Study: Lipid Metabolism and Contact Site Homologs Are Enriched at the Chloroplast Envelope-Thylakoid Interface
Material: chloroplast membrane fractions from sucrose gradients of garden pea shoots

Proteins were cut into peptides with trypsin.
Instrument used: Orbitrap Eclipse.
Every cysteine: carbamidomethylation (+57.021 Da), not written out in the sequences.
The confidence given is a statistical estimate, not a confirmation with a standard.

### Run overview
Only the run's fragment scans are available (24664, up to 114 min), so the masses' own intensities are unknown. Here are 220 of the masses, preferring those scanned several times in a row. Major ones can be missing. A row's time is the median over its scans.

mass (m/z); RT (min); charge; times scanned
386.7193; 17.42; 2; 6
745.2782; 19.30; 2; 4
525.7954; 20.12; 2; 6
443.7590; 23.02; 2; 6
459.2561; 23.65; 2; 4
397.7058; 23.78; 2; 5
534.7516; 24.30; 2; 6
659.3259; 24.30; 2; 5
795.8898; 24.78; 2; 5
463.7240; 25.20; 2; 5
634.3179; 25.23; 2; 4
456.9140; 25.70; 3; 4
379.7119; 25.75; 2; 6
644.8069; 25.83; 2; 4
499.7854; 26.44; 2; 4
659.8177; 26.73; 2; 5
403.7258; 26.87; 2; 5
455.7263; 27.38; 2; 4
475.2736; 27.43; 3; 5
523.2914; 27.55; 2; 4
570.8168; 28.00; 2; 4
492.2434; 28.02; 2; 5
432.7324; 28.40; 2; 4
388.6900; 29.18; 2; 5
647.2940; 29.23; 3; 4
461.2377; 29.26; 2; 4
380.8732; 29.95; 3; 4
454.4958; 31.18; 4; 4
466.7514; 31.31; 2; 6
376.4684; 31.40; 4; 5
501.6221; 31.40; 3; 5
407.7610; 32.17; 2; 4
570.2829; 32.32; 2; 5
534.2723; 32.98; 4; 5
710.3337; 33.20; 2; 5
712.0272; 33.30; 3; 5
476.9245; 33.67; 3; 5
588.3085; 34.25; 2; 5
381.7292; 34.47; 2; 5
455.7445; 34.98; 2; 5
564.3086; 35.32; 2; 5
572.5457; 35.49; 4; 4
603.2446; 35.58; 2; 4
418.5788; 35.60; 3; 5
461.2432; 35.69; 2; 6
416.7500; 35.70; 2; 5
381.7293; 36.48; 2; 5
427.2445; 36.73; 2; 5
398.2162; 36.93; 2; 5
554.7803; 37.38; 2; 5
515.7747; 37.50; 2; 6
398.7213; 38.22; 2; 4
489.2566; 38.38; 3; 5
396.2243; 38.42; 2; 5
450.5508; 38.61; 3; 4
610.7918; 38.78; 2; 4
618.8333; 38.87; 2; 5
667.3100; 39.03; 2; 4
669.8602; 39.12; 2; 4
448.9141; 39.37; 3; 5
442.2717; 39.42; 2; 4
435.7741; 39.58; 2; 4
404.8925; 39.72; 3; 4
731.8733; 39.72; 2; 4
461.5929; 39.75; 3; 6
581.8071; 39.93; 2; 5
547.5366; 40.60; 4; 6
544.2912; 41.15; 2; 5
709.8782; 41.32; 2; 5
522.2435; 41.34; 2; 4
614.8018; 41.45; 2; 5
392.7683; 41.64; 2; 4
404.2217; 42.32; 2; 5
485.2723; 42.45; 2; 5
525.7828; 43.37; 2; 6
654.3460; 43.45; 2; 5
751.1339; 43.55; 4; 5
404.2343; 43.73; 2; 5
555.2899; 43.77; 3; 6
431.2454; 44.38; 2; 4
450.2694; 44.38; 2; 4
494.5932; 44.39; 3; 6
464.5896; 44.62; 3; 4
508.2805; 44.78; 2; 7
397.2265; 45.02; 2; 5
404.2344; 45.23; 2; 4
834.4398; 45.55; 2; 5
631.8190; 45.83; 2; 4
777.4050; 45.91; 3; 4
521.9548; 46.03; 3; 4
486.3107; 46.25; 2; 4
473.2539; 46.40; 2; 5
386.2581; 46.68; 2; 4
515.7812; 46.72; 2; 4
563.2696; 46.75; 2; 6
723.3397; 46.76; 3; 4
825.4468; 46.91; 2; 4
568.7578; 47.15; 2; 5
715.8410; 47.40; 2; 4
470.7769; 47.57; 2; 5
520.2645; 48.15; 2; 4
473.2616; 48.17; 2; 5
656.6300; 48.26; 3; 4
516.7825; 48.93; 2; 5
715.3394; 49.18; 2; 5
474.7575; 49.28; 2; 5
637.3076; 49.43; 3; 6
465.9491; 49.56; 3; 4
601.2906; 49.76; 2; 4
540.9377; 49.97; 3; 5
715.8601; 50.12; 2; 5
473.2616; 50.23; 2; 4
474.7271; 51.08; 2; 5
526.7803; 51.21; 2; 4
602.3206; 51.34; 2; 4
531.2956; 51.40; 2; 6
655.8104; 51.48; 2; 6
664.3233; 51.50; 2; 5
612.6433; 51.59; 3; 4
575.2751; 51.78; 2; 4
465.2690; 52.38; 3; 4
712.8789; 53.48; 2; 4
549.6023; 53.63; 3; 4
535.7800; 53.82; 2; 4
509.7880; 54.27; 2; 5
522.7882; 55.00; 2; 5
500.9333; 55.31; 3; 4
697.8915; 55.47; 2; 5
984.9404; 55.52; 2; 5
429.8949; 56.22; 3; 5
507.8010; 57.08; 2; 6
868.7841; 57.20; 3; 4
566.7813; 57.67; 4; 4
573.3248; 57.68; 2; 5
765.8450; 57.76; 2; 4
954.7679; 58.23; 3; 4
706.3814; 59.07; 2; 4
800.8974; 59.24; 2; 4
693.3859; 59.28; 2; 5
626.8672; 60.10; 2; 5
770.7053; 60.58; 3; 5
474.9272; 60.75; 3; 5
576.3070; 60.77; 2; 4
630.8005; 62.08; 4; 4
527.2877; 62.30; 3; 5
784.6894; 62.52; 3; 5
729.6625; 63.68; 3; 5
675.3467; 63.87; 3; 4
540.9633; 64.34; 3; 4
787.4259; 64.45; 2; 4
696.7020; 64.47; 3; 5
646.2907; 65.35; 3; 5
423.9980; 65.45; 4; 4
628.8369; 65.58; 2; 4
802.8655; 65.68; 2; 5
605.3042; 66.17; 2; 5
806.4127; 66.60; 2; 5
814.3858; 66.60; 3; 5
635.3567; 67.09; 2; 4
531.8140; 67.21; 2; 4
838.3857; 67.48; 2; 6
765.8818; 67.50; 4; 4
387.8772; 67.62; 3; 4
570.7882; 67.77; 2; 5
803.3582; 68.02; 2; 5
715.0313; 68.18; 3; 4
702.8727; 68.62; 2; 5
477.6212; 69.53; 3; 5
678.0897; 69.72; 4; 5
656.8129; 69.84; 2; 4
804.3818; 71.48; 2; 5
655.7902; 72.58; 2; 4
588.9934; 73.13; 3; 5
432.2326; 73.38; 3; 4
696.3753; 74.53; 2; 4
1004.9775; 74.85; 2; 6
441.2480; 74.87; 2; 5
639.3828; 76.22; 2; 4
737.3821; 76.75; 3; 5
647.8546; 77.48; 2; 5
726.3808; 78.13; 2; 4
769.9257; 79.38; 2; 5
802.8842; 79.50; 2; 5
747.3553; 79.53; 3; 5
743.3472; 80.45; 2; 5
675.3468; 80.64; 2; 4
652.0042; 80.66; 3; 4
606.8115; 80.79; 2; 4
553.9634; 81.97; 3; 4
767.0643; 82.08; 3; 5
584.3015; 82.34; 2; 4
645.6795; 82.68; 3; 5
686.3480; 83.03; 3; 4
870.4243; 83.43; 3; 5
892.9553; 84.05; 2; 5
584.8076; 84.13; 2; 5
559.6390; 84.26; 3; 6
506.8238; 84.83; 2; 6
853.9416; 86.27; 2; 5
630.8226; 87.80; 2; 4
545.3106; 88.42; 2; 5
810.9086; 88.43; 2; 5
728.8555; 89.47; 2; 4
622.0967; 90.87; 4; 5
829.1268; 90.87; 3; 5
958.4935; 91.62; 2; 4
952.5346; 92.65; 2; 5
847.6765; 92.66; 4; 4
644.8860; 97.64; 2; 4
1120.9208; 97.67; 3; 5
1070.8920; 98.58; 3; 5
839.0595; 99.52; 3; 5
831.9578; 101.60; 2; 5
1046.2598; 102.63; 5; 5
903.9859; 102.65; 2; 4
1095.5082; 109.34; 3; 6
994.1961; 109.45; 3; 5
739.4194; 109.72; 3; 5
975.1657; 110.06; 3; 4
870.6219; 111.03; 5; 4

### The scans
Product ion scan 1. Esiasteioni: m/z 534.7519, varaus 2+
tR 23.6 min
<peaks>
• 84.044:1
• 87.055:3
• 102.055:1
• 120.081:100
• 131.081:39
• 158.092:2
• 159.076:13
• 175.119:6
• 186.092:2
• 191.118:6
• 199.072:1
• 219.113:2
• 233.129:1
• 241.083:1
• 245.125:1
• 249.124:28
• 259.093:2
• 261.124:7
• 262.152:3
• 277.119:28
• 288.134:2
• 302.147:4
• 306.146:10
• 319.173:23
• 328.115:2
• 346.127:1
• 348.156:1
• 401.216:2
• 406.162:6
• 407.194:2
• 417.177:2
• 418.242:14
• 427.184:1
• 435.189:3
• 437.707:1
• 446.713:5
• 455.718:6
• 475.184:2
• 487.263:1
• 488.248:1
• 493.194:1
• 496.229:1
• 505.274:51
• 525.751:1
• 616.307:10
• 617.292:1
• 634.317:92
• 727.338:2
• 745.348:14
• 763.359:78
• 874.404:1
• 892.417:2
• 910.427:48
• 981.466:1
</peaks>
Annotated peaks: {"y1 +R": 175.119, "y2 +S": 262.152, "y3 +G": 319.173, "y4 +V": 418.242, "y5 +S": 505.274, "y6 +E": 634.317, "y7 +E": 763.359, "y8 +F": 910.427, "y8(2+)": 455.718, "y9 +A": 981.466, "b2 +SA": 159.076, "b3 +F": 306.146, "b4 +E": 435.189, "y1-17": 158.092, "y2-17": 245.125, "y3-17": 302.147, "y4-17": 401.216, "y5-18": 487.263, "y5-17": 488.248, "y6-18": 616.307, "y6-17": 617.292, "y7-18": 745.348, "y8-18": 892.417, "y8-18(2+)": 446.713, "b3-18": 288.134, "b4-18": 417.177, "a2": 131.081, "a4": 407.194, "precursor-18(2+)": 525.751, "AF-28 internal": 191.118, "AF internal": 219.113, "EE-18 internal": 241.083, "FE-28 internal": 249.124, "EE internal": 259.093, "FE internal": 277.119, "EES-18 internal": 328.115, "EES internal": 346.127, "AFE internal": 348.156, "FEE internal": 406.162, "FEES internal": 493.194, "imm E-18": 84.044, "imm E": 102.055, "imm F": 120.081}
Top candidate: SAFEESVGSR (almost certain)

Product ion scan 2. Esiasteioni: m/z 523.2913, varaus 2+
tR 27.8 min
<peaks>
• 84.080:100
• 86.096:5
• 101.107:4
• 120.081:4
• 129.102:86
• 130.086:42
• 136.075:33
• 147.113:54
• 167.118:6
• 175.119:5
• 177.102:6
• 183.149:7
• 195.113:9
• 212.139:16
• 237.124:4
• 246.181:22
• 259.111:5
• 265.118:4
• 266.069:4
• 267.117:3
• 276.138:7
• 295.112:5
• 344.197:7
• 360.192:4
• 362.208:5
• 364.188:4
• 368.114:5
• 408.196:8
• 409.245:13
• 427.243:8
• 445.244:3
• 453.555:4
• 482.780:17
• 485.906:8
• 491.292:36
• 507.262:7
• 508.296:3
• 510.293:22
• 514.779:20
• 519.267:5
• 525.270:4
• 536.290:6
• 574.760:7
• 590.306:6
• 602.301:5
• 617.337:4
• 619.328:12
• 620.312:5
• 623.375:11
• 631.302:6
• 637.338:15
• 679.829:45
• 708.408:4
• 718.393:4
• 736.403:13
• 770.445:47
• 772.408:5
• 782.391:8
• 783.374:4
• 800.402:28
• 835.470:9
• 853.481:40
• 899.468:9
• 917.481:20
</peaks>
Annotated peaks: {"y1 +K": 147.113, "y2 +V": 246.181, "y3 +Y": 409.245, "y4 +T": 510.293, "y5 +I": 623.375, "y6 +F": 770.445, "y7 +M(ox)": 917.481, "b2 +KM(ox)": 276.138, "b4 +FI": 536.290, "b5 +T": 637.338, "b6 +Y": 800.402, "b7 +V": 899.468, "y1-18": 129.102, "y1-17": 130.086, "y7-64": 853.481, "b2-64": 212.139, "b2-17": 259.111, "b4-17": 519.267, "b5-18": 619.328, "b5-17": 620.312, "b6-64": 736.403, "b6-18": 782.391, "b6-17": 783.374, "b7-64": 835.470, "a1": 101.107, "a4": 508.296, "a6": 772.408, "precursor-64(2+)": 491.292, "precursor-17(2+)": 514.779, "TY-28 internal": 237.124, "TY internal": 265.118, "M(ox)F-28 internal": 267.117, "M(ox)F internal": 295.112, "FIT-18 internal": 344.197, "FIT internal": 362.208, "TYV internal": 364.188, "M(ox)FI internal": 408.196, "FITY internal": 525.270, "imm K-17": 84.080, "imm L/I": 86.096, "imm F": 120.081, "imm Y": 136.075}
Top candidate: KM(ox)FITYVK (almost certain)

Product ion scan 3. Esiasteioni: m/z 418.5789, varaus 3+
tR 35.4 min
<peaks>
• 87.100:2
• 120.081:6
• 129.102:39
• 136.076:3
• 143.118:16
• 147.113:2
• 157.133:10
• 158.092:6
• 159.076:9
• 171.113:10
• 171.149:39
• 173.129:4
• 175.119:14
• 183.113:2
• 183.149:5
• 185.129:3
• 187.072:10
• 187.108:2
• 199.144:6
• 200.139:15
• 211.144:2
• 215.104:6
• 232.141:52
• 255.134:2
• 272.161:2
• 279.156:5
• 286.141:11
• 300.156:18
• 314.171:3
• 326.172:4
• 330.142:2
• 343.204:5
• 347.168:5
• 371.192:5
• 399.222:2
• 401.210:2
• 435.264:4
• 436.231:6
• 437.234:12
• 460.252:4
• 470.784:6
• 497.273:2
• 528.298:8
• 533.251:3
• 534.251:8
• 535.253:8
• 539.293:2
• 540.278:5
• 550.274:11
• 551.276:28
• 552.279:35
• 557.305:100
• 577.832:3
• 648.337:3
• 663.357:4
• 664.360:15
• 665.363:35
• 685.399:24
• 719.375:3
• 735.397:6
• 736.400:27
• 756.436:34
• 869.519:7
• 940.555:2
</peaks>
Annotated peaks: {"y1 +R": 175.119, "y2 +G": 232.141, "y3 +D": 347.168, "y4 +I": 460.252, "y5 +P": 557.305, "y5(2+)": 279.156, "y6 +K": 685.399, "y6(2+)": 343.204, "y7 +A": 756.436, "y8 +L": 869.519, "y8(2+)": 435.264, "y9 +A": 940.555, "y9(2+)": 470.784, "y10(2+) +N(deam)": 528.298, "y11(2+) +V": 577.832, "b2 +VV": 199.144, "b3 +N(deam)": 314.171, "y1-17": 158.092, "y3-17": 330.142, "y5-18": 539.293, "y5-17": 540.278, "a2": 171.149, "AL-28 internal": 157.133, "N(deam)A-28 internal": 159.076, "PI-28 internal": 183.149, "AL internal": 185.129, "N(deam)A internal": 187.072, "VN(deam)-28 internal": 187.108, "AK internal": 200.139, "PI internal": 211.144, "VN(deam) internal": 215.104, "VN(deam)A internal": 286.141, "N(deam)AL internal": 300.156, "PID internal": 326.172, "N(deam)ALA internal": 371.192, "VN(deam)AL internal": 399.222}
Top candidate: VVN(deam)ALAKPIDGR (almost certain)

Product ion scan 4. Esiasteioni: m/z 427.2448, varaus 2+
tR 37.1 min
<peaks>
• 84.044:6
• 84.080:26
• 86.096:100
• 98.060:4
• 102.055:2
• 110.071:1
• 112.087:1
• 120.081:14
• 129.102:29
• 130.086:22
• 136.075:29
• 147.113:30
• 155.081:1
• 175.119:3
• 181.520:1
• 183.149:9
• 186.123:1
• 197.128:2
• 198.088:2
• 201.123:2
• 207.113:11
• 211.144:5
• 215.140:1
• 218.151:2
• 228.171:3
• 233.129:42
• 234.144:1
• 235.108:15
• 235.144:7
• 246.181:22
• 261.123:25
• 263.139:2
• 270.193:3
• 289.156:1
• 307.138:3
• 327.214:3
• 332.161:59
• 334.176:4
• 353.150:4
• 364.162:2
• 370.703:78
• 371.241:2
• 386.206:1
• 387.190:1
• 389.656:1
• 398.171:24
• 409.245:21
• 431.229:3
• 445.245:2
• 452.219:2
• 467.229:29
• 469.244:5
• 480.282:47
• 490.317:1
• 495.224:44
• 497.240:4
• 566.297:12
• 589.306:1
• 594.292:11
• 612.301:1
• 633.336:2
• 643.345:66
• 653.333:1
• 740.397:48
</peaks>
Annotated peaks: {"y1 +K": 147.113, "y2 +V": 246.181, "y3 +Y": 409.245, "y4 +A": 480.282, "y5 +Y": 643.345, "y6 +P": 740.397, "y6(2+)": 370.703, "b2 +IP": 211.144, "b4 +YA": 445.245, "y1-18": 129.102, "y1-17": 130.086, "y2-18": 228.171, "a2": 183.149, "YA-28 internal": 207.113, "PY-28 internal": 233.129, "YA internal": 235.108, "YV-28 internal": 235.144, "PY internal": 261.123, "YV internal": 263.139, "PYA internal": 332.161, "AYV internal": 334.176, "YAY internal": 398.171, "PYAY internal": 495.224, "YAYV internal": 497.240, "PYAYV internal": 594.292, "imm K-17": 84.080, "imm L/I": 86.096, "imm Y": 136.075}
Top candidate: IPYAYVK (almost certain)

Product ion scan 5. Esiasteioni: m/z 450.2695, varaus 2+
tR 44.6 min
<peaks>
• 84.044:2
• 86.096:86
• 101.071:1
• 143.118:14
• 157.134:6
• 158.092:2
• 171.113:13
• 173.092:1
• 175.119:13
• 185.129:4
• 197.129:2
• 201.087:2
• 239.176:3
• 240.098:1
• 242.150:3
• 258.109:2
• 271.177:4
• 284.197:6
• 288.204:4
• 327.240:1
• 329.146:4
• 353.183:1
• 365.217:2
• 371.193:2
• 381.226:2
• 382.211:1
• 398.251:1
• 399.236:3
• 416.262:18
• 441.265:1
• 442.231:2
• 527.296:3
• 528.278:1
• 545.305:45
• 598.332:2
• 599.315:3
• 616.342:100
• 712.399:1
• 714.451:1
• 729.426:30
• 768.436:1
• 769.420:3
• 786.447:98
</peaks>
Annotated peaks: {"y1 +R": 175.119, "y2 +L": 288.204, "y3 +Q": 416.262, "y4 +E": 545.305, "y5 +A": 616.342, "y6 +L": 729.426, "y6(2+)": 365.217, "y7 +G": 786.447, "b2 +LG": 171.113, "b3 +L": 284.197, "y1-17": 158.092, "y2-17": 271.177, "y3-18": 398.251, "y3-17": 399.236, "y4-18": 527.296, "y4-17": 528.278, "y5-18": 598.332, "y5-17": 599.315, "y6-17": 712.399, "y7-18": 768.436, "y7-17": 769.420, "a2": 143.118, "precursor-18(2+)": 441.265, "LA-28 internal": 157.134, "AE-28 internal": 173.092, "LA internal": 185.129, "AE internal": 201.087, "EQ-18 internal": 240.098, "QL internal": 242.150, "EQ internal": 258.109, "AEQ internal": 329.146, "EQL-18 internal": 353.183, "EQL internal": 371.193, "LAEQ internal": 442.231, "imm E-18": 84.044, "imm L/I": 86.096, "imm Q": 101.071}
Top candidate: LGLAEQLR (almost certain)

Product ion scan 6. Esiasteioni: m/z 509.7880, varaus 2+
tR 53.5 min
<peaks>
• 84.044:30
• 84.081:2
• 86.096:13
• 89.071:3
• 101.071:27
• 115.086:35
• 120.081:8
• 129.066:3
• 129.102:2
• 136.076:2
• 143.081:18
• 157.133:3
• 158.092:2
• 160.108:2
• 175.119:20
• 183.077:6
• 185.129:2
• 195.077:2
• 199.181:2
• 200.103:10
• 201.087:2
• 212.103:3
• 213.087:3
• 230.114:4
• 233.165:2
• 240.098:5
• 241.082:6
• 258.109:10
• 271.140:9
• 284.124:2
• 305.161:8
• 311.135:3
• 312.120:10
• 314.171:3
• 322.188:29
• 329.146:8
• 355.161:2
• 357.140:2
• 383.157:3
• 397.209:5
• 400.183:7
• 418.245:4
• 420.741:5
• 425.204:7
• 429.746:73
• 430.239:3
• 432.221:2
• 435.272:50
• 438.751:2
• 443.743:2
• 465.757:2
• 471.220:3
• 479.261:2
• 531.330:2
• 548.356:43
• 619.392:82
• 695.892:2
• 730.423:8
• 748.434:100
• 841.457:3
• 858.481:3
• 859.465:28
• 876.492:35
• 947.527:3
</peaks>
Annotated peaks: {"y1 +R": 175.119, "y2 +F": 322.188, "y3 +L": 435.272, "y4 +L": 548.356, "y5 +A": 619.392, "y6 +E": 748.434, "y7 +Q": 876.492, "y7(2+)": 438.751, "y8 +A": 947.527, "b2 +AA": 143.081, "b3 +Q": 271.140, "b4 +E": 400.183, "b5 +A": 471.220, "y1-17": 158.092, "y2-17": 305.161, "y3-17": 418.245, "y4-17": 531.330, "y6-18": 730.423, "y7-18": 858.481, "y7-17": 859.465, "y7-18(2+)": 429.746, "y7-17(2+)": 430.239, "y8-17(2+)": 465.757, "b4-17": 383.157, "a2": 115.086, "AL-28 internal": 157.133, "EA-18 internal": 183.077, "AL internal": 185.129, "AQ internal": 200.103, "EA internal": 201.087, "QE-28 internal": 230.114, "QE-18 internal": 240.098, "QE internal": 258.109, "AQE-18 internal": 311.135, "EAL internal": 314.171, "AQE internal": 329.146, "imm E-18": 84.044, "imm L/I": 86.096, "imm Q": 101.071, "imm F": 120.081}
Top candidate: AAQEALLFR (almost certain)

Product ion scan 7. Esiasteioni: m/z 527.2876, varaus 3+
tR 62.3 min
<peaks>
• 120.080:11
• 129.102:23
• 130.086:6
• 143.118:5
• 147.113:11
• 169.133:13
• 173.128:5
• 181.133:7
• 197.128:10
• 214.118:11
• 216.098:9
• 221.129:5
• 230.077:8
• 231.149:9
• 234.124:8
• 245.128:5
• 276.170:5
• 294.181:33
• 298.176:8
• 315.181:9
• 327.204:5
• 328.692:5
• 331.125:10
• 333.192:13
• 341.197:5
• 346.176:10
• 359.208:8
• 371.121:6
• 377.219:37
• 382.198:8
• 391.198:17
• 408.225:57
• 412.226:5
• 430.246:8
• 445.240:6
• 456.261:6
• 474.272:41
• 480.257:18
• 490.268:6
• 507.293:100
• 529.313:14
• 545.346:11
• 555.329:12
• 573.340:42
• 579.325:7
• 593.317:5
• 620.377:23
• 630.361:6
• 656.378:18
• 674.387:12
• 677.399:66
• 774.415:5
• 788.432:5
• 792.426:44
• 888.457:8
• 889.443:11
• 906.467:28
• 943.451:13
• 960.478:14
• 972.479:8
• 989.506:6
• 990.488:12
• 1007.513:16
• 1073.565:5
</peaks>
Annotated peaks: {"y1 +K": 147.113, "y2 +F": 294.181, "y3 +N": 408.225, "y4 +V": 507.293, "y5 +L": 620.377, "y6 +G": 677.399, "y7 +D": 792.426, "y8 +N": 906.467, "y9 +T": 1007.513, "b3 +KTF": 377.219, "b4 +P": 474.272, "b5 +V": 573.340, "b6 +T": 674.387, "b7 +N": 788.432, "b9 +DG": 960.478, "b10 +L": 1073.565, "y1-18": 129.102, "y1-17": 130.086, "y2-18": 276.170, "y3-17": 391.198, "y4-17": 490.268, "y7-18": 774.415, "y8-18": 888.457, "y8-17": 889.443, "y9-18": 989.506, "y9-17": 990.488, "y11-18(2+)": 593.317, "b3-18": 359.208, "b4-18": 456.261, "b5-18": 555.329, "b6-18": 656.378, "b6-18(2+)": 328.692, "b9-17": 943.451, "a5": 545.346, "PV-28 internal": 169.133, "PV internal": 197.128, "VN internal": 214.118, "TN internal": 216.098, "ND internal": 230.077, "FP internal": 245.128, "PVT internal": 298.176, "LVN internal": 327.204, "TND internal": 331.125, "TFP internal": 346.176, "imm F": 120.080}
Top candidate: KTFPVTNDGLVNFK (almost certain)

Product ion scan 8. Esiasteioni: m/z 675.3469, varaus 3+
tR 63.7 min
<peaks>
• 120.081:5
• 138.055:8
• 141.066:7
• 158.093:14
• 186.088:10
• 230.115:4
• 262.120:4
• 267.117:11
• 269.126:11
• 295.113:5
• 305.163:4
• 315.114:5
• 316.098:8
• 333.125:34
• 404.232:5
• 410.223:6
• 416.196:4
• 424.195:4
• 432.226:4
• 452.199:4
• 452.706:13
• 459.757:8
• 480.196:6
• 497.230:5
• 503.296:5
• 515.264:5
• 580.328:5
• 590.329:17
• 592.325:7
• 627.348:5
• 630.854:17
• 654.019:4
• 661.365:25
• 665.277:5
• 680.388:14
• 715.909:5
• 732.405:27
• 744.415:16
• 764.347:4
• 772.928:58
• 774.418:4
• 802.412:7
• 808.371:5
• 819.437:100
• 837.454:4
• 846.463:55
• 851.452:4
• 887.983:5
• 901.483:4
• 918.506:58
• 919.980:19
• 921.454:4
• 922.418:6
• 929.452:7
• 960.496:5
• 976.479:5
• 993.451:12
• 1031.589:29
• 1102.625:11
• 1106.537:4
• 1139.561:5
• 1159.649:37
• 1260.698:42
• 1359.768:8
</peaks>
Annotated peaks: {"y4": 503.296, "y5 +S": 590.329, "y6 +A": 661.365, "y7 +A": 732.405, "y8 +S": 819.437, "y8(2+)": 410.223, "y9 +V": 918.506, "y9(2+)": 459.757, "y10 +L": 1031.589, "y11 +A": 1102.625, "y12 +G": 1159.649, "y12(2+)": 580.328, "y13 +T": 1260.698, "y13(2+)": 630.854, "y14 +V": 1359.768, "y14(2+)": 680.388, "y15(2+) +A": 715.909, "y16(2+) +G": 744.415, "y17(2+) +G": 772.928, "y18(2+) +F": 846.463, "y19(2+) +M(ox)": 919.980, "b2 +NA": 186.088, "b3 +M(ox)": 333.125, "b4 +F": 480.196, "b7 +GGA": 665.277, "b8 +V": 764.347, "b10 +TG": 922.418, "b11 +A": 993.451, "b12 +L": 1106.537, "y8-17": 802.412, "y9-17": 901.483, "y18-18(2+)": 837.454, "y19-64(2+)": 887.983, "b3-64": 269.126, "b3-18": 315.114, "b3-17": 316.098, "b4-64": 416.196, "b11-64": 929.452, "a2": 158.093, "a4": 452.199, "precursor-64(3+)": 654.019, "TGA internal": 230.115, "FGG internal": 262.120, "M(ox)F-28 internal": 267.117, "M(ox)F internal": 295.113, "imm F": 120.081}
Top candidate: NAM(ox)FGGAVTGALVSAASNNKK (almost certain)

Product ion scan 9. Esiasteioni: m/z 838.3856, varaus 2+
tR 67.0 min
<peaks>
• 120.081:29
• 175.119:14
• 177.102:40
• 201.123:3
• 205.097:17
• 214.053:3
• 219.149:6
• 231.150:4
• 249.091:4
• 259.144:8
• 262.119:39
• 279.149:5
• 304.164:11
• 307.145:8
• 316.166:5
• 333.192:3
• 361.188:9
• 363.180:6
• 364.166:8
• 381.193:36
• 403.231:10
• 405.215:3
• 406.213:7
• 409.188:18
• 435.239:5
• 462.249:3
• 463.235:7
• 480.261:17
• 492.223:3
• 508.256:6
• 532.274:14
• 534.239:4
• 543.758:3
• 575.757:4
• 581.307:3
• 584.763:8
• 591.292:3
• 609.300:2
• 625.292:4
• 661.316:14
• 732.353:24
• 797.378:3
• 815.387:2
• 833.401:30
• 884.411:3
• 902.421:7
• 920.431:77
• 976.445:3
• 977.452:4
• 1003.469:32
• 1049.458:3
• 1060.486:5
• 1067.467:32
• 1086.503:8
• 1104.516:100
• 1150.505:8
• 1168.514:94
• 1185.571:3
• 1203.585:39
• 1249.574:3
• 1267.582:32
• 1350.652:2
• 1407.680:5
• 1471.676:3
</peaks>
Annotated peaks: {"y1 +R": 175.119, "y2 +E": 304.164, "y3 +V": 403.231, "y4 +E": 532.274, "y5 +E": 661.316, "y6 +A": 732.353, "y7 +T": 833.401, "y8 +S": 920.431, "y9 +M(ox)": 1067.467, "y9(2+)": 534.239, "y10 +T": 1168.514, "y10(2+)": 584.763, "y11 +V": 1267.582, "y13 +GF": 1471.676, "b2 +GF": 205.097, "b3 +G": 262.119, "b4 +F": 409.188, "b5 +V": 508.256, "b6 +T": 609.300, "y7-18": 815.387, "y8-18": 902.421, "y9-64": 1003.469, "y9-18": 1049.458, "y10-64": 1104.516, "y10-18": 1150.505, "y10-18(2+)": 575.757, "y11-64": 1203.585, "y11-18": 1249.574, "y11-18(2+)": 625.292, "y12-64": 1350.652, "y13-64": 1407.680, "b6-18": 591.292, "a2": 177.102, "a4": 381.193, "a5": 480.261, "a6": 581.307, "VT internal": 201.123, "TM(ox) internal": 249.091, "GFVT internal": 405.215, "imm F": 120.081}
Top candidate: GFGFVTM(ox)STAEEVER (almost certain)

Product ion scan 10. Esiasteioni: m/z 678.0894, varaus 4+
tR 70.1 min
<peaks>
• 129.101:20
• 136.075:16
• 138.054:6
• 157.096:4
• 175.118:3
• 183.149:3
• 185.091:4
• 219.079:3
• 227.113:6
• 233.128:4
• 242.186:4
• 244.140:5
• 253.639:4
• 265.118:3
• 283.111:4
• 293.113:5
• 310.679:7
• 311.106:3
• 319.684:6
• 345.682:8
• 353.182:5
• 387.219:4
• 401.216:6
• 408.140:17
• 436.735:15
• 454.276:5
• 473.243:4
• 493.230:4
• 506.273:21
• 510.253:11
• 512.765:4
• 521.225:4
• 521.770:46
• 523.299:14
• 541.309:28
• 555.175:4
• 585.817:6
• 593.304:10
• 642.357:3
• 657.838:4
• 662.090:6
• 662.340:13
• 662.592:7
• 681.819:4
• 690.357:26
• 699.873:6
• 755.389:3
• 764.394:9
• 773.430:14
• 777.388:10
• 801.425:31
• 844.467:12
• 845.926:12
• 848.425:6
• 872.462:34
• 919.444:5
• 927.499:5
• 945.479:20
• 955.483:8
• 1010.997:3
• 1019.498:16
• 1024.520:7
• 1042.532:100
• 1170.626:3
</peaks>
Annotated peaks: {"y1 +R": 175.118, "y4 +PSF": 506.273, "y4(2+)": 253.639, "y5 +S": 593.304, "y6 +P": 690.357, "y6(2+)": 345.682, "y7 +S": 777.388, "y8 +A": 848.425, "y9 +P": 945.479, "y9(2+)": 473.243, "y10 +P": 1042.532, "y10(2+)": 521.770, "y11 +K": 1170.626, "y11(2+)": 585.817, "y12(2+) +L": 642.357, "y13(2+) +D": 699.873, "y14(2+) +E": 764.394, "y15(2+) +Y": 845.926, "y16(2+) +M(ox)": 919.444, "b2 +SR": 244.140, "b4 +PL": 454.276, "b5 +S": 541.309, "b6(2+) +P": 319.684, "b7 +Y": 801.425, "b7(2+)": 401.216, "b8 +A": 872.462, "b8(2+)": 436.735, "b9 +M(ox)": 1019.498, "b9(2+)": 510.253, "y10-18": 1024.520, "y10-18(2+)": 512.765, "y14-18(2+)": 755.389, "b2-17": 227.113, "b5-18": 523.299, "b6-18(2+)": 310.679, "a7": 773.430, "a8": 844.467, "precursor-64(4+)": 662.090, "SP-28 internal": 157.096, "SP internal": 185.091, "AM(ox) internal": 219.079, "LK internal": 242.186, "YE-28 internal": 265.118, "M(ox)Y-28 internal": 283.111, "YE internal": 293.113, "M(ox)Y internal": 311.106, "PPAS internal": 353.182, "YED internal": 408.140, "YEDL internal": 521.225, "M(ox)YED internal": 555.175, "imm Y": 136.075, "precursor-64(4+) iso1": 662.340, "precursor-64(4+) iso2": 662.592}
Top candidate: SRPLSPYAM(ox)YEDLKPPASPSPSFR (almost certain)

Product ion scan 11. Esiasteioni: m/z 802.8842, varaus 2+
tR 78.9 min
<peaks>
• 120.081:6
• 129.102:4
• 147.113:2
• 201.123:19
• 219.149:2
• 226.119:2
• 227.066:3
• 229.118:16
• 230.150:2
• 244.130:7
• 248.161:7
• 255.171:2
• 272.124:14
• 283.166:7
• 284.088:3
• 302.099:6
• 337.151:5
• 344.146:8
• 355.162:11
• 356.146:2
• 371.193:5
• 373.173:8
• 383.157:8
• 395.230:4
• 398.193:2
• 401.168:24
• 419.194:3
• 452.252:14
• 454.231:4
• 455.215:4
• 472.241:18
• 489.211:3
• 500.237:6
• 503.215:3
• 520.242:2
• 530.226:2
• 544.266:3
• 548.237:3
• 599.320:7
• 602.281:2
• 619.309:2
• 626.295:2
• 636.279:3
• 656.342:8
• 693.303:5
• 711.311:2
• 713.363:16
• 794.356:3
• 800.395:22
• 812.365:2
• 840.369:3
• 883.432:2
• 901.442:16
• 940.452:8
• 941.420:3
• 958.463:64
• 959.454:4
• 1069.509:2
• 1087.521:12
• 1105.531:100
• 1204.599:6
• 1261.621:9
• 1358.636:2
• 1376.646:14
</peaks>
Annotated peaks: {"y1 +K": 147.113, "y2 +T": 248.161, "y3 +F": 395.230, "y4 +G": 452.252, "y5 +F": 599.320, "y6 +G": 656.342, "y7 +G": 713.363, "y8 +S": 800.395, "y9 +T": 901.442, "y10 +G": 958.463, "y11 +F": 1105.531, "y12 +V": 1204.599, "y13 +G": 1261.621, "y14 +D": 1376.646, "b2 +VE": 229.118, "b3 +D": 344.146, "b4 +G": 401.168, "b5 +V": 500.237, "y1-18": 129.102, "y2-18": 230.150, "y9-18": 883.432, "y10-18": 940.452, "y11-18": 1087.521, "y11-18(2+)": 544.266, "y14-18": 1358.636, "b4-18": 383.157, "a2": 201.123, "a4": 373.173, "a5": 472.241, "DGV internal": 272.124, "EDG-18 internal": 284.088, "EDG internal": 302.099, "DGVF internal": 419.194, "imm F": 120.081}
Top candidate: VEDGVFGTSGGFGFTK (almost certain)

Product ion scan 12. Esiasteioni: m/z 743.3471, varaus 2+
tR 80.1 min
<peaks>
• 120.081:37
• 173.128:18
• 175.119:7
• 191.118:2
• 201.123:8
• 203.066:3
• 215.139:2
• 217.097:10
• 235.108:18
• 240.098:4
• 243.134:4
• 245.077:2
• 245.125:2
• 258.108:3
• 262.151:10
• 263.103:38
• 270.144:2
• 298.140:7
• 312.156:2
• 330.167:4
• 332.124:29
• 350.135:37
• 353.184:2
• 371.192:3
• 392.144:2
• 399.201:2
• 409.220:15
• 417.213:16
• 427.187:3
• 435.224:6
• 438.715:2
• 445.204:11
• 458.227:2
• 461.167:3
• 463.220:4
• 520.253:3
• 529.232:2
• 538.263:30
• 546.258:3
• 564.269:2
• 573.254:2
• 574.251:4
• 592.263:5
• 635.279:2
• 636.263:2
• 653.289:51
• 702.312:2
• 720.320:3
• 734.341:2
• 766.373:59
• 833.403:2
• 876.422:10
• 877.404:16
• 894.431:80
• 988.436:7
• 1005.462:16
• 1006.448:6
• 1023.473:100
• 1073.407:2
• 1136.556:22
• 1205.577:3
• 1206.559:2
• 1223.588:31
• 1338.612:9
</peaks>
Annotated peaks: {"y1 +R": 175.119, "y2 +S": 262.151, "y3 +F": 409.220, "y4 +E": 538.263, "y5 +D": 653.289, "y6 +L": 766.373, "y7 +Q": 894.431, "y8 +E": 1023.473, "y9 +L": 1136.556, "y10 +S": 1223.588, "y11 +D": 1338.612, "b2 +FD": 263.103, "b3 +S": 350.135, "b4 +L": 463.220, "b5 +E": 592.263, "b6 +Q": 720.320, "b7 +L": 833.403, "y2-17": 245.125, "y4-18": 520.253, "y5-18": 635.279, "y5-17": 636.263, "y7-18": 876.422, "y7-17": 877.404, "y7-18(2+)": 438.715, "y8-18": 1005.462, "y8-17": 1006.448, "y10-18": 1205.577, "y10-17": 1206.559, "b3-18": 332.124, "b4-18": 445.204, "b5-18": 574.251, "b6-18": 702.312, "a2": 235.108, "a4": 435.224, "a5": 564.269, "precursor-18(2+)": 734.341, "SL-28 internal": 173.128, "SL internal": 201.123, "DS internal": 203.066, "LE-28 internal": 215.139, "EQ-18 internal": 240.098, "LE internal": 243.134, "DE internal": 245.077, "EQ internal": 258.108, "SLE-18 internal": 312.156, "SLE internal": 330.167, "LEQ-18 internal": 353.184, "LEQ internal": 371.192, "DEF internal": 392.144, "SLEQ internal": 458.227, "imm F": 120.081}
Top candidate: FDSLEQLDEFSR (almost certain)

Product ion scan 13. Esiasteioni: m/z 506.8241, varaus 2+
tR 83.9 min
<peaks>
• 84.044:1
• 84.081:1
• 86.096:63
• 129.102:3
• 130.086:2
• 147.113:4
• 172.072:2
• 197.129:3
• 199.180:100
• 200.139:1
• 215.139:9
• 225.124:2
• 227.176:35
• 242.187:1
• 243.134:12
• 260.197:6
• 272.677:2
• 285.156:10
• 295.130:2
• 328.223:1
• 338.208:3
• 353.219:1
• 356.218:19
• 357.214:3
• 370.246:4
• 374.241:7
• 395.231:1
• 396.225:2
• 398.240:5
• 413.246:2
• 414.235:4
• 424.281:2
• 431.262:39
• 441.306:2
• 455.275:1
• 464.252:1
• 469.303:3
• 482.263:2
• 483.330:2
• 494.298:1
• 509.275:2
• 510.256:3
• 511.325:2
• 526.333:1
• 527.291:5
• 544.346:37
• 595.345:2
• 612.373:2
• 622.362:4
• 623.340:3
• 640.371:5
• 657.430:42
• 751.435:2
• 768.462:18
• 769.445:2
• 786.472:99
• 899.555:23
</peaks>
Annotated peaks: {"y1 +K": 147.113, "y2 +L": 260.197, "y3 +N": 374.241, "y4 +G": 431.262, "y5 +L": 544.346, "y5(2+)": 272.677, "y6 +L": 657.430, "y7 +E": 786.472, "y8 +L": 899.555, "b2 +LL": 227.176, "b3 +E": 356.218, "b4 +L": 469.303, "y1-18": 129.102, "y1-17": 130.086, "y2-18": 242.187, "y3-17": 357.214, "y4-17": 414.235, "y7-18": 768.462, "y7-17": 769.445, "b3-18": 338.208, "a2": 199.180, "a3": 328.223, "a4": 441.306, "GN internal": 172.072, "LE-28 internal": 215.139, "LE-18 internal": 225.124, "LE internal": 243.134, "LGN internal": 285.156, "LLGN internal": 398.240, "imm E-18": 84.044, "imm K-17": 84.081, "imm L/I": 86.096}
Top candidate: LLELLGNLK (almost certain)

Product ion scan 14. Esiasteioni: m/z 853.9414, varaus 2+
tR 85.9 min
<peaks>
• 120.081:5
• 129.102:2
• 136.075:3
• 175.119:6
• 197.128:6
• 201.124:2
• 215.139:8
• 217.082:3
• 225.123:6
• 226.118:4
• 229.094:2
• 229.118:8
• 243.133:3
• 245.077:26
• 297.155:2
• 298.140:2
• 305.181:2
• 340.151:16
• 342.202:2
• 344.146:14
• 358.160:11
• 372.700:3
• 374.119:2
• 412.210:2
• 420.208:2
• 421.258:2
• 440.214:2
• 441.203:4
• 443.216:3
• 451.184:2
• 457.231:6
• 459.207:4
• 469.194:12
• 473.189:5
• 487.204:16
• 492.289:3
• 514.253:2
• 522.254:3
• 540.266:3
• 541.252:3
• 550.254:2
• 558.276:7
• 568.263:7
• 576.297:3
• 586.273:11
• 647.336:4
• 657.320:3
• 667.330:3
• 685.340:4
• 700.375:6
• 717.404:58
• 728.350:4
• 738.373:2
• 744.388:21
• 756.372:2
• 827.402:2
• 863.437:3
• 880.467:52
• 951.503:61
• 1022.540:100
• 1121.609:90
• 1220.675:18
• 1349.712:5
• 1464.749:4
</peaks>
Annotated peaks: {"y1 +R": 175.119, "y3 +FV": 421.258, "y4 +A": 492.289, "y6 +PQ": 717.404, "y7 +Y": 880.467, "y8 +A": 951.503, "y9 +A": 1022.540, "y10 +V": 1121.609, "y11 +V": 1220.675, "y12 +E": 1349.712, "y13 +D": 1464.749, "b2 +EL": 243.133, "b3 +D": 358.160, "b4 +E": 487.204, "b5 +V": 586.273, "b6 +V": 685.340, "b7 +A": 756.372, "y6-17": 700.375, "y7-17": 863.437, "b2-18": 225.123, "b3-18": 340.151, "b4-18": 469.194, "b5-18": 568.263, "b6-18": 667.330, "b7-18": 738.373, "a2": 215.139, "a4": 459.207, "a5": 558.276, "LD-28 internal": 201.124, "DE-28 internal": 217.082, "PQ internal": 226.118, "LD internal": 229.118, "DE internal": 245.077, "PQA internal": 297.155, "DEV internal": 344.146, "DEVV internal": 443.216, "LDEV internal": 457.231, "imm F": 120.081, "imm Y": 136.075}
Top candidate: ELDEVVAAYPQAFVR (almost certain)

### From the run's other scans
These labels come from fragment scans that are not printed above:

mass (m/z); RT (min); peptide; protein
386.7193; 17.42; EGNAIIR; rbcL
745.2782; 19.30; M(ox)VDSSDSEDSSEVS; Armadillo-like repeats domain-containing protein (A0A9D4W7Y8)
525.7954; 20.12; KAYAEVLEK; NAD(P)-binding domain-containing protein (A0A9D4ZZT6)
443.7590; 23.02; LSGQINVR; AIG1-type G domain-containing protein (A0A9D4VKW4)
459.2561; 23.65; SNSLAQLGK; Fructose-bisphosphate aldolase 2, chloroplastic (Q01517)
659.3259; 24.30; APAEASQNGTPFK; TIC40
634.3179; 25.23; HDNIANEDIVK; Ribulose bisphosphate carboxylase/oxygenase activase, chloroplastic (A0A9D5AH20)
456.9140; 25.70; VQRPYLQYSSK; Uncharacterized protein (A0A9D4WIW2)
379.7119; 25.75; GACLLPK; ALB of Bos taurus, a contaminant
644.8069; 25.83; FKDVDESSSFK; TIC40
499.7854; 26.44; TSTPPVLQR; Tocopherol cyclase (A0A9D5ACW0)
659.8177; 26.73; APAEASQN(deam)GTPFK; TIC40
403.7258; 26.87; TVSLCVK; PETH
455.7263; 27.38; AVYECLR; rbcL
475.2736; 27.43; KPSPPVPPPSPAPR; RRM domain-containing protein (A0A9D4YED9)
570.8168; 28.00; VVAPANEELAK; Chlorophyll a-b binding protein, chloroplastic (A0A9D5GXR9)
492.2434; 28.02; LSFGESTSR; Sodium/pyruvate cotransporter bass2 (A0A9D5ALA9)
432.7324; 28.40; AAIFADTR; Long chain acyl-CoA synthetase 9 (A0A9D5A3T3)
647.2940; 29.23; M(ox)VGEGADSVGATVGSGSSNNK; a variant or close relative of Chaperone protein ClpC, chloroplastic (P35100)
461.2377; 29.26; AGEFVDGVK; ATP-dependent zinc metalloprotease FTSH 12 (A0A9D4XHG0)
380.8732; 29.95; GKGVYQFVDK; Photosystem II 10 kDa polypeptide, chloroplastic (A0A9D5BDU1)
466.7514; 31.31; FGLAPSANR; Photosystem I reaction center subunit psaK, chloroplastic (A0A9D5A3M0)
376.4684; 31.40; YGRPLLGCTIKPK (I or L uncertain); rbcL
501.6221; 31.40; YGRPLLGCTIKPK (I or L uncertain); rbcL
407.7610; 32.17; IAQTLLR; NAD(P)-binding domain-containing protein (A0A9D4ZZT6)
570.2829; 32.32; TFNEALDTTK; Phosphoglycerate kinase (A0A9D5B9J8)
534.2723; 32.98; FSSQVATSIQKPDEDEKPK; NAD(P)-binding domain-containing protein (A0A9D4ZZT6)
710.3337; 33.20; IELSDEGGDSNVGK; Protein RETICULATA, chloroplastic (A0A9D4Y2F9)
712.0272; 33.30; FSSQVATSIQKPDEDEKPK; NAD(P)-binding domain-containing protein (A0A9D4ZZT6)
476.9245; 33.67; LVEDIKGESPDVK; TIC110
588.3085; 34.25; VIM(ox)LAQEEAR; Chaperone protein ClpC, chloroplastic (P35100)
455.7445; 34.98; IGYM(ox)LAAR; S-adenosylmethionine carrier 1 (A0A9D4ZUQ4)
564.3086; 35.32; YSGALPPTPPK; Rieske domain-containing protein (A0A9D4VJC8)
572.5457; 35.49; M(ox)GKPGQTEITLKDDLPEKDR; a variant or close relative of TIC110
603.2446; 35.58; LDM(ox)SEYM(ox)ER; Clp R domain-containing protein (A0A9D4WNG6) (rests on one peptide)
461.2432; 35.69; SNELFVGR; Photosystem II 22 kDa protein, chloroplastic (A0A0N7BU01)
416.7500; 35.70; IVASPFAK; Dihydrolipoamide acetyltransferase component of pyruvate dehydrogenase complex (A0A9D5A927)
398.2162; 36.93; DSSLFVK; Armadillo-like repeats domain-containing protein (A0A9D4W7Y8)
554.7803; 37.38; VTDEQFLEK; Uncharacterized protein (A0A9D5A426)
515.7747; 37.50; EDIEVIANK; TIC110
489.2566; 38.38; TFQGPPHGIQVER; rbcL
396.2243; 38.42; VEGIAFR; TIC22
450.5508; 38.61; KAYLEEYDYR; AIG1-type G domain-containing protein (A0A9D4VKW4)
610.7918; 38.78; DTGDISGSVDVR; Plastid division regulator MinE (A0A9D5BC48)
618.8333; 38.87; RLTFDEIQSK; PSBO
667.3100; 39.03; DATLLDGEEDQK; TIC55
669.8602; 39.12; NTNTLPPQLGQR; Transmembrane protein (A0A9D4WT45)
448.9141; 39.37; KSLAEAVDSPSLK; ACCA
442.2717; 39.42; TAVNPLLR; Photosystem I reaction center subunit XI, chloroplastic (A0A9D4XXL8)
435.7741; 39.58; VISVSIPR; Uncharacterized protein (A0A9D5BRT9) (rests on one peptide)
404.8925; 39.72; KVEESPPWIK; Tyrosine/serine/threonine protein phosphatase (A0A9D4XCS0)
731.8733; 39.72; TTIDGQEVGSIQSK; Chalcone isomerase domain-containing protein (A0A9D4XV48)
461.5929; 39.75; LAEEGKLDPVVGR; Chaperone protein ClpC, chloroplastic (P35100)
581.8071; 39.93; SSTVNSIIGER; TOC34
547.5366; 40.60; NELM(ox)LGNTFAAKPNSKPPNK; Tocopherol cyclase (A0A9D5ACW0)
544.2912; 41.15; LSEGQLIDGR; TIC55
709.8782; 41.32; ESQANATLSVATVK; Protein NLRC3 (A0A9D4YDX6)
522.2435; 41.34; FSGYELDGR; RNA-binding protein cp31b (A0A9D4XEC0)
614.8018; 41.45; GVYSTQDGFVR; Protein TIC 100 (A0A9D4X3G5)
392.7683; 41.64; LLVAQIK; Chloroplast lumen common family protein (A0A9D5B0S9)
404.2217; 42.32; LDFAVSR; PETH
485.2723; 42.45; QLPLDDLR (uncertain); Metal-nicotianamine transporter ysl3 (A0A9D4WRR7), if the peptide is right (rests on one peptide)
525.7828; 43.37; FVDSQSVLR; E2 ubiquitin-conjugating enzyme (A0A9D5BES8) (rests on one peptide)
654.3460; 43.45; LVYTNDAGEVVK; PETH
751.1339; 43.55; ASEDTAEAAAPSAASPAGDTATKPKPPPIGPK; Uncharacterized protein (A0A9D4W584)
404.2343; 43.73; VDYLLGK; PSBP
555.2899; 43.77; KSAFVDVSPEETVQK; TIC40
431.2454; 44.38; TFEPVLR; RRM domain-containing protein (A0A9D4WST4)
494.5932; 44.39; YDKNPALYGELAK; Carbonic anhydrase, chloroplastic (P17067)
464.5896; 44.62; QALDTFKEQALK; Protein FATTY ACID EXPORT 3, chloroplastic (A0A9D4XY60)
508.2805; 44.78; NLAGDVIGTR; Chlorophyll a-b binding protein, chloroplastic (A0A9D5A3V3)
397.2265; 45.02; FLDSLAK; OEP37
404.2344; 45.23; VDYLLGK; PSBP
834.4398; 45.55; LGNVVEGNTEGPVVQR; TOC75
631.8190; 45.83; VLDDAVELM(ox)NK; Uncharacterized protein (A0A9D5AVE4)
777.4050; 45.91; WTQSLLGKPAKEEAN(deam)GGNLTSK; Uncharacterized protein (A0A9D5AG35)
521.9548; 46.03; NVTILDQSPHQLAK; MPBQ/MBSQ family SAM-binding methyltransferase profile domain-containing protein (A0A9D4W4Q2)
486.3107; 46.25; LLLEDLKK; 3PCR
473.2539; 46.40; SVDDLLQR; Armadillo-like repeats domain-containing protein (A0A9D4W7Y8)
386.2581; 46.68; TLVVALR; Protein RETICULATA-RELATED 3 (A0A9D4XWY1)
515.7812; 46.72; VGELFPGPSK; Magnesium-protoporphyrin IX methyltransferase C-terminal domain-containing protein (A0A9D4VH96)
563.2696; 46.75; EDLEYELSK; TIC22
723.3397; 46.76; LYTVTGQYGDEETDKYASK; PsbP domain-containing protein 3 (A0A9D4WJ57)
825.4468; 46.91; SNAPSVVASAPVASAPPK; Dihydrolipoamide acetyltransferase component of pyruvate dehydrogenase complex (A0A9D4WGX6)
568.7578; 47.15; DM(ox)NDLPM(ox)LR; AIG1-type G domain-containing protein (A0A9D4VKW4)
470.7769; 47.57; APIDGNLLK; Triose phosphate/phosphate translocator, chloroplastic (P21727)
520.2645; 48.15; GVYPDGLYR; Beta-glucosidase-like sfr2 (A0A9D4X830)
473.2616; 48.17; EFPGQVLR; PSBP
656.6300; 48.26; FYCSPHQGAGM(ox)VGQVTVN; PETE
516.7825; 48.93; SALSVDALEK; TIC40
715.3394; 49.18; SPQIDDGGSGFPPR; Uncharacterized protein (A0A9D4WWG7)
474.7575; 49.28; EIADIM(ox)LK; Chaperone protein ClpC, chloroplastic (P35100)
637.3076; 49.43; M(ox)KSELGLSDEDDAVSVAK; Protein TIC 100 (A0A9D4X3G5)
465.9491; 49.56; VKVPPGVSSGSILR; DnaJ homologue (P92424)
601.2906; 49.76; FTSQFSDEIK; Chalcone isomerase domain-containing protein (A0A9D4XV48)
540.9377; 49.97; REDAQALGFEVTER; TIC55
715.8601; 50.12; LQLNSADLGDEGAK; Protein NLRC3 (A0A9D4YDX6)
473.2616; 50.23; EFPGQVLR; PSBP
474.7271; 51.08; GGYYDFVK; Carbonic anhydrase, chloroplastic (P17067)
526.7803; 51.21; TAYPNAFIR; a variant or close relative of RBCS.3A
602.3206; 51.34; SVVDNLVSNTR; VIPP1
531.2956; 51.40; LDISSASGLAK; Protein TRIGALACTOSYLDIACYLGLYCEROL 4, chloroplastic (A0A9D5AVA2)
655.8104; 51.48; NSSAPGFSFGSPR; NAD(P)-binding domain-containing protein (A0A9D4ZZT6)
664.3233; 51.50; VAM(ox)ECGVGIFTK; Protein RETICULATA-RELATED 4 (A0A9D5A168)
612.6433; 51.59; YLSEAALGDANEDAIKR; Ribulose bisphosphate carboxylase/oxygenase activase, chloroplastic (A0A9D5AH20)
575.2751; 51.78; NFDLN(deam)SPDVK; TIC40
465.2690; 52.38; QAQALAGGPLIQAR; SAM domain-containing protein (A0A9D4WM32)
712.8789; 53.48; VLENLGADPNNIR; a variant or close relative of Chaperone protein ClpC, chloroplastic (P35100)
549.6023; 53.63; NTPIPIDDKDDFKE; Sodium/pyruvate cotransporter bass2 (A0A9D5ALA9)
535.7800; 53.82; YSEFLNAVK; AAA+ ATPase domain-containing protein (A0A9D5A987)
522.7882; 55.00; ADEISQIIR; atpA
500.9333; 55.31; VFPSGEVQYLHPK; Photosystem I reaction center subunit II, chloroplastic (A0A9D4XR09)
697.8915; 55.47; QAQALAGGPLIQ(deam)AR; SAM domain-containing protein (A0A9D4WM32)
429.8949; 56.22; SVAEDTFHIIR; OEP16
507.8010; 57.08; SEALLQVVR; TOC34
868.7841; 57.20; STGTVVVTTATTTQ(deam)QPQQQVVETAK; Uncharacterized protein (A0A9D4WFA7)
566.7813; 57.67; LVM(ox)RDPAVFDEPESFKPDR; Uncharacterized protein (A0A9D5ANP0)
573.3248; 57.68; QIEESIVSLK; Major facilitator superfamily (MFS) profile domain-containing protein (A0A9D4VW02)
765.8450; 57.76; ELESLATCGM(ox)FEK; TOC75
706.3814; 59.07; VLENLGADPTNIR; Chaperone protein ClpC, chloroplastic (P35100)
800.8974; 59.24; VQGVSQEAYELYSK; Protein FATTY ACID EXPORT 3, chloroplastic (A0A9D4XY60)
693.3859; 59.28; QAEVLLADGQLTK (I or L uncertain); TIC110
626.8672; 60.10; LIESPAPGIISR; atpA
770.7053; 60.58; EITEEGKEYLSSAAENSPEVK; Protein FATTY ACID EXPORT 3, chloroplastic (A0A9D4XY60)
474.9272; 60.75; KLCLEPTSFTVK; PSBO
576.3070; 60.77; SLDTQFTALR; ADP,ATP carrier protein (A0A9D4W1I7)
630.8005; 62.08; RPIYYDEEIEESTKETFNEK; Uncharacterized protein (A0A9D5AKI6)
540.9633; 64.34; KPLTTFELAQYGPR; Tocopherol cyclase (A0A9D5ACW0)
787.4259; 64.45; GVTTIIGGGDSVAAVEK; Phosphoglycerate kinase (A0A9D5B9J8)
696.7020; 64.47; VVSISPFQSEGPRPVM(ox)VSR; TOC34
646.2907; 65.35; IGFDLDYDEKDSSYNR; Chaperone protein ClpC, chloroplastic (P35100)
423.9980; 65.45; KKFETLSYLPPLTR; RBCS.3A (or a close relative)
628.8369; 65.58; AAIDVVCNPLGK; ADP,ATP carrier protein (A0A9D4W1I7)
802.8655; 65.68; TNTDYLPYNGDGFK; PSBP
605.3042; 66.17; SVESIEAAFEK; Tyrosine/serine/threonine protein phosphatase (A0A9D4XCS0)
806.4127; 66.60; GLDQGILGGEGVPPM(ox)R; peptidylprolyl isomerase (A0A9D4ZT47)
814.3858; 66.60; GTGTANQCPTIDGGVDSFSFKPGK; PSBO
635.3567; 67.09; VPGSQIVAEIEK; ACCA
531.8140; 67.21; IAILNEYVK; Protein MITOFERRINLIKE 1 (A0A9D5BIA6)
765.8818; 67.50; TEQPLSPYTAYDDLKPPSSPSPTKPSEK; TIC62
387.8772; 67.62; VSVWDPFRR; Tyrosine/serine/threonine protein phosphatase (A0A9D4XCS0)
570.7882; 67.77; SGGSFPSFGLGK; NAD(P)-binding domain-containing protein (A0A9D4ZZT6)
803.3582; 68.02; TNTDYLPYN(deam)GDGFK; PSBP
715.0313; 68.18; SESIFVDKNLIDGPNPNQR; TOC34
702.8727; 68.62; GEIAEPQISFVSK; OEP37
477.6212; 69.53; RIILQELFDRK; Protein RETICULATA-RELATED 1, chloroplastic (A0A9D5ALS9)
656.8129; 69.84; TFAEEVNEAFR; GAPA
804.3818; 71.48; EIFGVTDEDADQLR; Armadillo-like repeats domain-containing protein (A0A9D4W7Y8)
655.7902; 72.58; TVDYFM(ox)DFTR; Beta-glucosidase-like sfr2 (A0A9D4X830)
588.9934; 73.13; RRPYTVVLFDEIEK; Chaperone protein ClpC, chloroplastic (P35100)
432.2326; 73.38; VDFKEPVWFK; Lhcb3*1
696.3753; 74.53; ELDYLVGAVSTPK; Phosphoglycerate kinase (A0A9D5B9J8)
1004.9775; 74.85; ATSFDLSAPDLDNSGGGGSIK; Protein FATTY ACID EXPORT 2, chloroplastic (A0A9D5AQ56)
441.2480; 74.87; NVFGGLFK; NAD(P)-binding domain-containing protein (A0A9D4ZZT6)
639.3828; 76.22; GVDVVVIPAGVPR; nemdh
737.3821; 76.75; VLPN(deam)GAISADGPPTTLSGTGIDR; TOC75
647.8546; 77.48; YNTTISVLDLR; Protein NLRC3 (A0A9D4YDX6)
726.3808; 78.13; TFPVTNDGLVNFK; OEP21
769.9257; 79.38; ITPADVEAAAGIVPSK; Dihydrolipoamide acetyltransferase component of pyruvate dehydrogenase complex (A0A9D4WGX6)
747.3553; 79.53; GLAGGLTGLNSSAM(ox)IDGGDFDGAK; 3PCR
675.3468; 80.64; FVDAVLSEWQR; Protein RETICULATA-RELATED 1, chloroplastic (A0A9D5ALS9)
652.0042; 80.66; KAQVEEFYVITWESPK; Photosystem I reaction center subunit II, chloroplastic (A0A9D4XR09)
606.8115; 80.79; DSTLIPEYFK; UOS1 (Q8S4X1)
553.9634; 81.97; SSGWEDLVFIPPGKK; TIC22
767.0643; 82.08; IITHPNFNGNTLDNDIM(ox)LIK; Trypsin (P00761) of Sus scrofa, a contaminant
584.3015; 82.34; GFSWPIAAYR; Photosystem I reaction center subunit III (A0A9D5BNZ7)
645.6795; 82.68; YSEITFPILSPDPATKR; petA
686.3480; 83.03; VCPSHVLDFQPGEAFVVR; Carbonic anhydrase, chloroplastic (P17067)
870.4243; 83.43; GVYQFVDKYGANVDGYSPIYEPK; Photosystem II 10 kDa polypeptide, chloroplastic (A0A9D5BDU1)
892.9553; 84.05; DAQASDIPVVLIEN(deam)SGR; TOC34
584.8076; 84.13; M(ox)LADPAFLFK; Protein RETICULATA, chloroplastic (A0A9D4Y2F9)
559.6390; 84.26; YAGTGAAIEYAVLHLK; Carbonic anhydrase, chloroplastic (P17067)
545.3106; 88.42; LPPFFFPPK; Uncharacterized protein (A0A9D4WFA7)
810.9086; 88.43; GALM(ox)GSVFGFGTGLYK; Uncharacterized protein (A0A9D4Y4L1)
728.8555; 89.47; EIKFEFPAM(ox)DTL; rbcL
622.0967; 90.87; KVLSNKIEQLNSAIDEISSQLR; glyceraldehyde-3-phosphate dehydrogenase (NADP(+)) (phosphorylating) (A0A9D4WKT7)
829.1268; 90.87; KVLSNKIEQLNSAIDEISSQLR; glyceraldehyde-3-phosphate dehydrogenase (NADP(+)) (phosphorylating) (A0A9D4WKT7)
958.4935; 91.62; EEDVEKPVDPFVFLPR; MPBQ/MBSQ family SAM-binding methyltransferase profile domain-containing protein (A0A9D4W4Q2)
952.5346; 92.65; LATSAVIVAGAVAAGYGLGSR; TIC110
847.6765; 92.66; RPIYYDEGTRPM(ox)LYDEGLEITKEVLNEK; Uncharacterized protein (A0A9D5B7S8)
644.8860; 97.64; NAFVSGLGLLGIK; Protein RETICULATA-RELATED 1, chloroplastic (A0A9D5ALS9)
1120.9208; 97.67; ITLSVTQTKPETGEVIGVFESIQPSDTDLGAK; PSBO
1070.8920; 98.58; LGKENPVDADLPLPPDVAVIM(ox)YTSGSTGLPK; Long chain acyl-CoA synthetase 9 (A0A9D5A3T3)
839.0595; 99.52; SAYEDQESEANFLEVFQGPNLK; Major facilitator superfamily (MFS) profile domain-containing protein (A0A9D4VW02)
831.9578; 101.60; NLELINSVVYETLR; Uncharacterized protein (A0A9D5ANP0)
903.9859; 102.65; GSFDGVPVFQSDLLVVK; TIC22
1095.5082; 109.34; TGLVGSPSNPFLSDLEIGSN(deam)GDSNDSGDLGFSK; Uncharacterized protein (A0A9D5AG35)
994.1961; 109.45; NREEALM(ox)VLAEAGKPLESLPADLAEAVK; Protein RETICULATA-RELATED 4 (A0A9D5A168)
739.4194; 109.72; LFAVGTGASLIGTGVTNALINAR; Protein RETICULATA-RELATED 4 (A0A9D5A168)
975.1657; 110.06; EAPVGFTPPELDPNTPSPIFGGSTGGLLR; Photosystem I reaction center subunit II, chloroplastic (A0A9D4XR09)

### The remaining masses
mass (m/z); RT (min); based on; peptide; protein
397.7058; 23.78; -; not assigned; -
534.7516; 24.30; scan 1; SAFEESVGSR; Chalcone isomerase domain-containing protein (A0A9D4XV48)
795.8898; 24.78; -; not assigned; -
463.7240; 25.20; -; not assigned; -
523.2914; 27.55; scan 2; KM(ox)FITYVK; TIC110
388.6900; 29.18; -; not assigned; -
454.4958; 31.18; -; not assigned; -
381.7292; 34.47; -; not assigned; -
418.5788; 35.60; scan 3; VVN(deam)ALAKPIDGR; atpA
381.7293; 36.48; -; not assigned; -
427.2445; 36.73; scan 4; IPYAYVK; rbcL
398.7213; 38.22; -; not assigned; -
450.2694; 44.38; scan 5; LGLAEQLR; AIG1-type G domain-containing protein (A0A9D5GZA4)
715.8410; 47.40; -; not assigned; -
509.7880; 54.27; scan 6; AAQEALLFR; Fructose-bisphosphate aldolase 2, chloroplastic (Q01517)
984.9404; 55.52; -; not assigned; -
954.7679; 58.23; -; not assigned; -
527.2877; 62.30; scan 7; KTFPVTNDGLVNFK; OEP21
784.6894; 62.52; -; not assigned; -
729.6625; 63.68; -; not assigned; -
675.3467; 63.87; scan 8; NAM(ox)FGGAVTGALVSAASNNKK; OEP16
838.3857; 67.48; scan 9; GFGFVTM(ox)STAEEVER; RNA-binding protein cp31b (A0A9D4XEC0)
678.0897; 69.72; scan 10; SRPLSPYAM(ox)YEDLKPPASPSPSFR; TIC62
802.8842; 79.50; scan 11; VEDGVFGTSGGFGFTK; Photosystem II 22 kDa protein, chloroplastic (A0A0N7BU01)
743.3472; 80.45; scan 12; FDSLEQLDEFSR; psbE
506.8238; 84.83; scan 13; LLELLGNLK; TOC34
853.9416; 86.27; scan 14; ELDEVVAAYPQAFVR; RBCS.3A (or a close relative)
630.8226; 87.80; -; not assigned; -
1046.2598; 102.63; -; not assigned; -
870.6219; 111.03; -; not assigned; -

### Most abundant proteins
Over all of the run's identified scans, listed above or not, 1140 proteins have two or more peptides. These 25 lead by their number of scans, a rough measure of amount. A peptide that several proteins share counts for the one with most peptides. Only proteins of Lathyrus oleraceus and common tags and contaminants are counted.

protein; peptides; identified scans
Chaperone protein ClpC, chloroplastic (P35100); 101; 414
Protein TIC110, chloroplastic (TIC110, O24303); 93; 412
NAD(P)-binding domain-containing protein (KIW84_075688, A0A9D4ZZT6); 39; 252
AIG1-type G domain-containing protein (KIW84_071688, A0A9D4VKW4); 68; 246
Protein TIC 40, chloroplastic (TIC40, Q8GT66); 29; 210
Ribulose bisphosphate carboxylase large chain (rbcL, P04717); 38; 208
Protein TOC75, chloroplastic (TOC75, Q43715); 41; 194
Oxygen-evolving enhancer protein 1, chloroplastic (PSBO, P14226); 25; 163
Ribulose bisphosphate carboxylase small subunit, chloroplastic 3 (RBCS.3A, P07689) (or a close relative); 21; 163
Triose phosphate/phosphate translocator, chloroplastic (P21727); 11; 155
Acetyl-coenzyme A carboxylase carboxyl transferase subunit alpha, chloroplastic (ACCA, Q41008); 80; 145
Oxygen-evolving enhancer protein 2, chloroplastic (PSBP, P16059); 18; 145
Translocase of chloroplast 34 (TOC34, Q41009); 24; 139
Armadillo-like repeats domain-containing protein (KIW84_063209, A0A9D4W7Y8); 23; 136
Protein RETICULATA-RELATED 1, chloroplastic (KIW84_056920, A0A9D5ALS9); 34; 135
Protein RETICULATA-RELATED 4 (KIW84_074924, A0A9D5A168); 21; 132
Carbonic anhydrase, chloroplastic (P17067); 17; 130
Plastocyanin, chloroplastic (PETE, P16002); 5; 123
ATP synthase subunit alpha, chloroplastic (atpA, P08215); 25; 119
Uncharacterized protein (KIW84_076220, A0A9D4VXI3); 11; 117
Uncharacterized protein (KIW84_074098, A0A9D4VSV0); 83; 113
Protein NLRC3 (KIW84_023345, A0A9D4YDX6); 33; 113
glyceraldehyde-3-phosphate dehydrogenase (NADP(+)) (phosphorylating) (KIW84_050286, A0A9D4WKT7); 9; 113
Membrane-associated protein VIPP1, chloroplastic (VIPP1, Q03943); 21; 109
Ribulose bisphosphate carboxylase/oxygenase activase, chloroplastic (KIW84_053606, A0A9D5AH20); 40; 104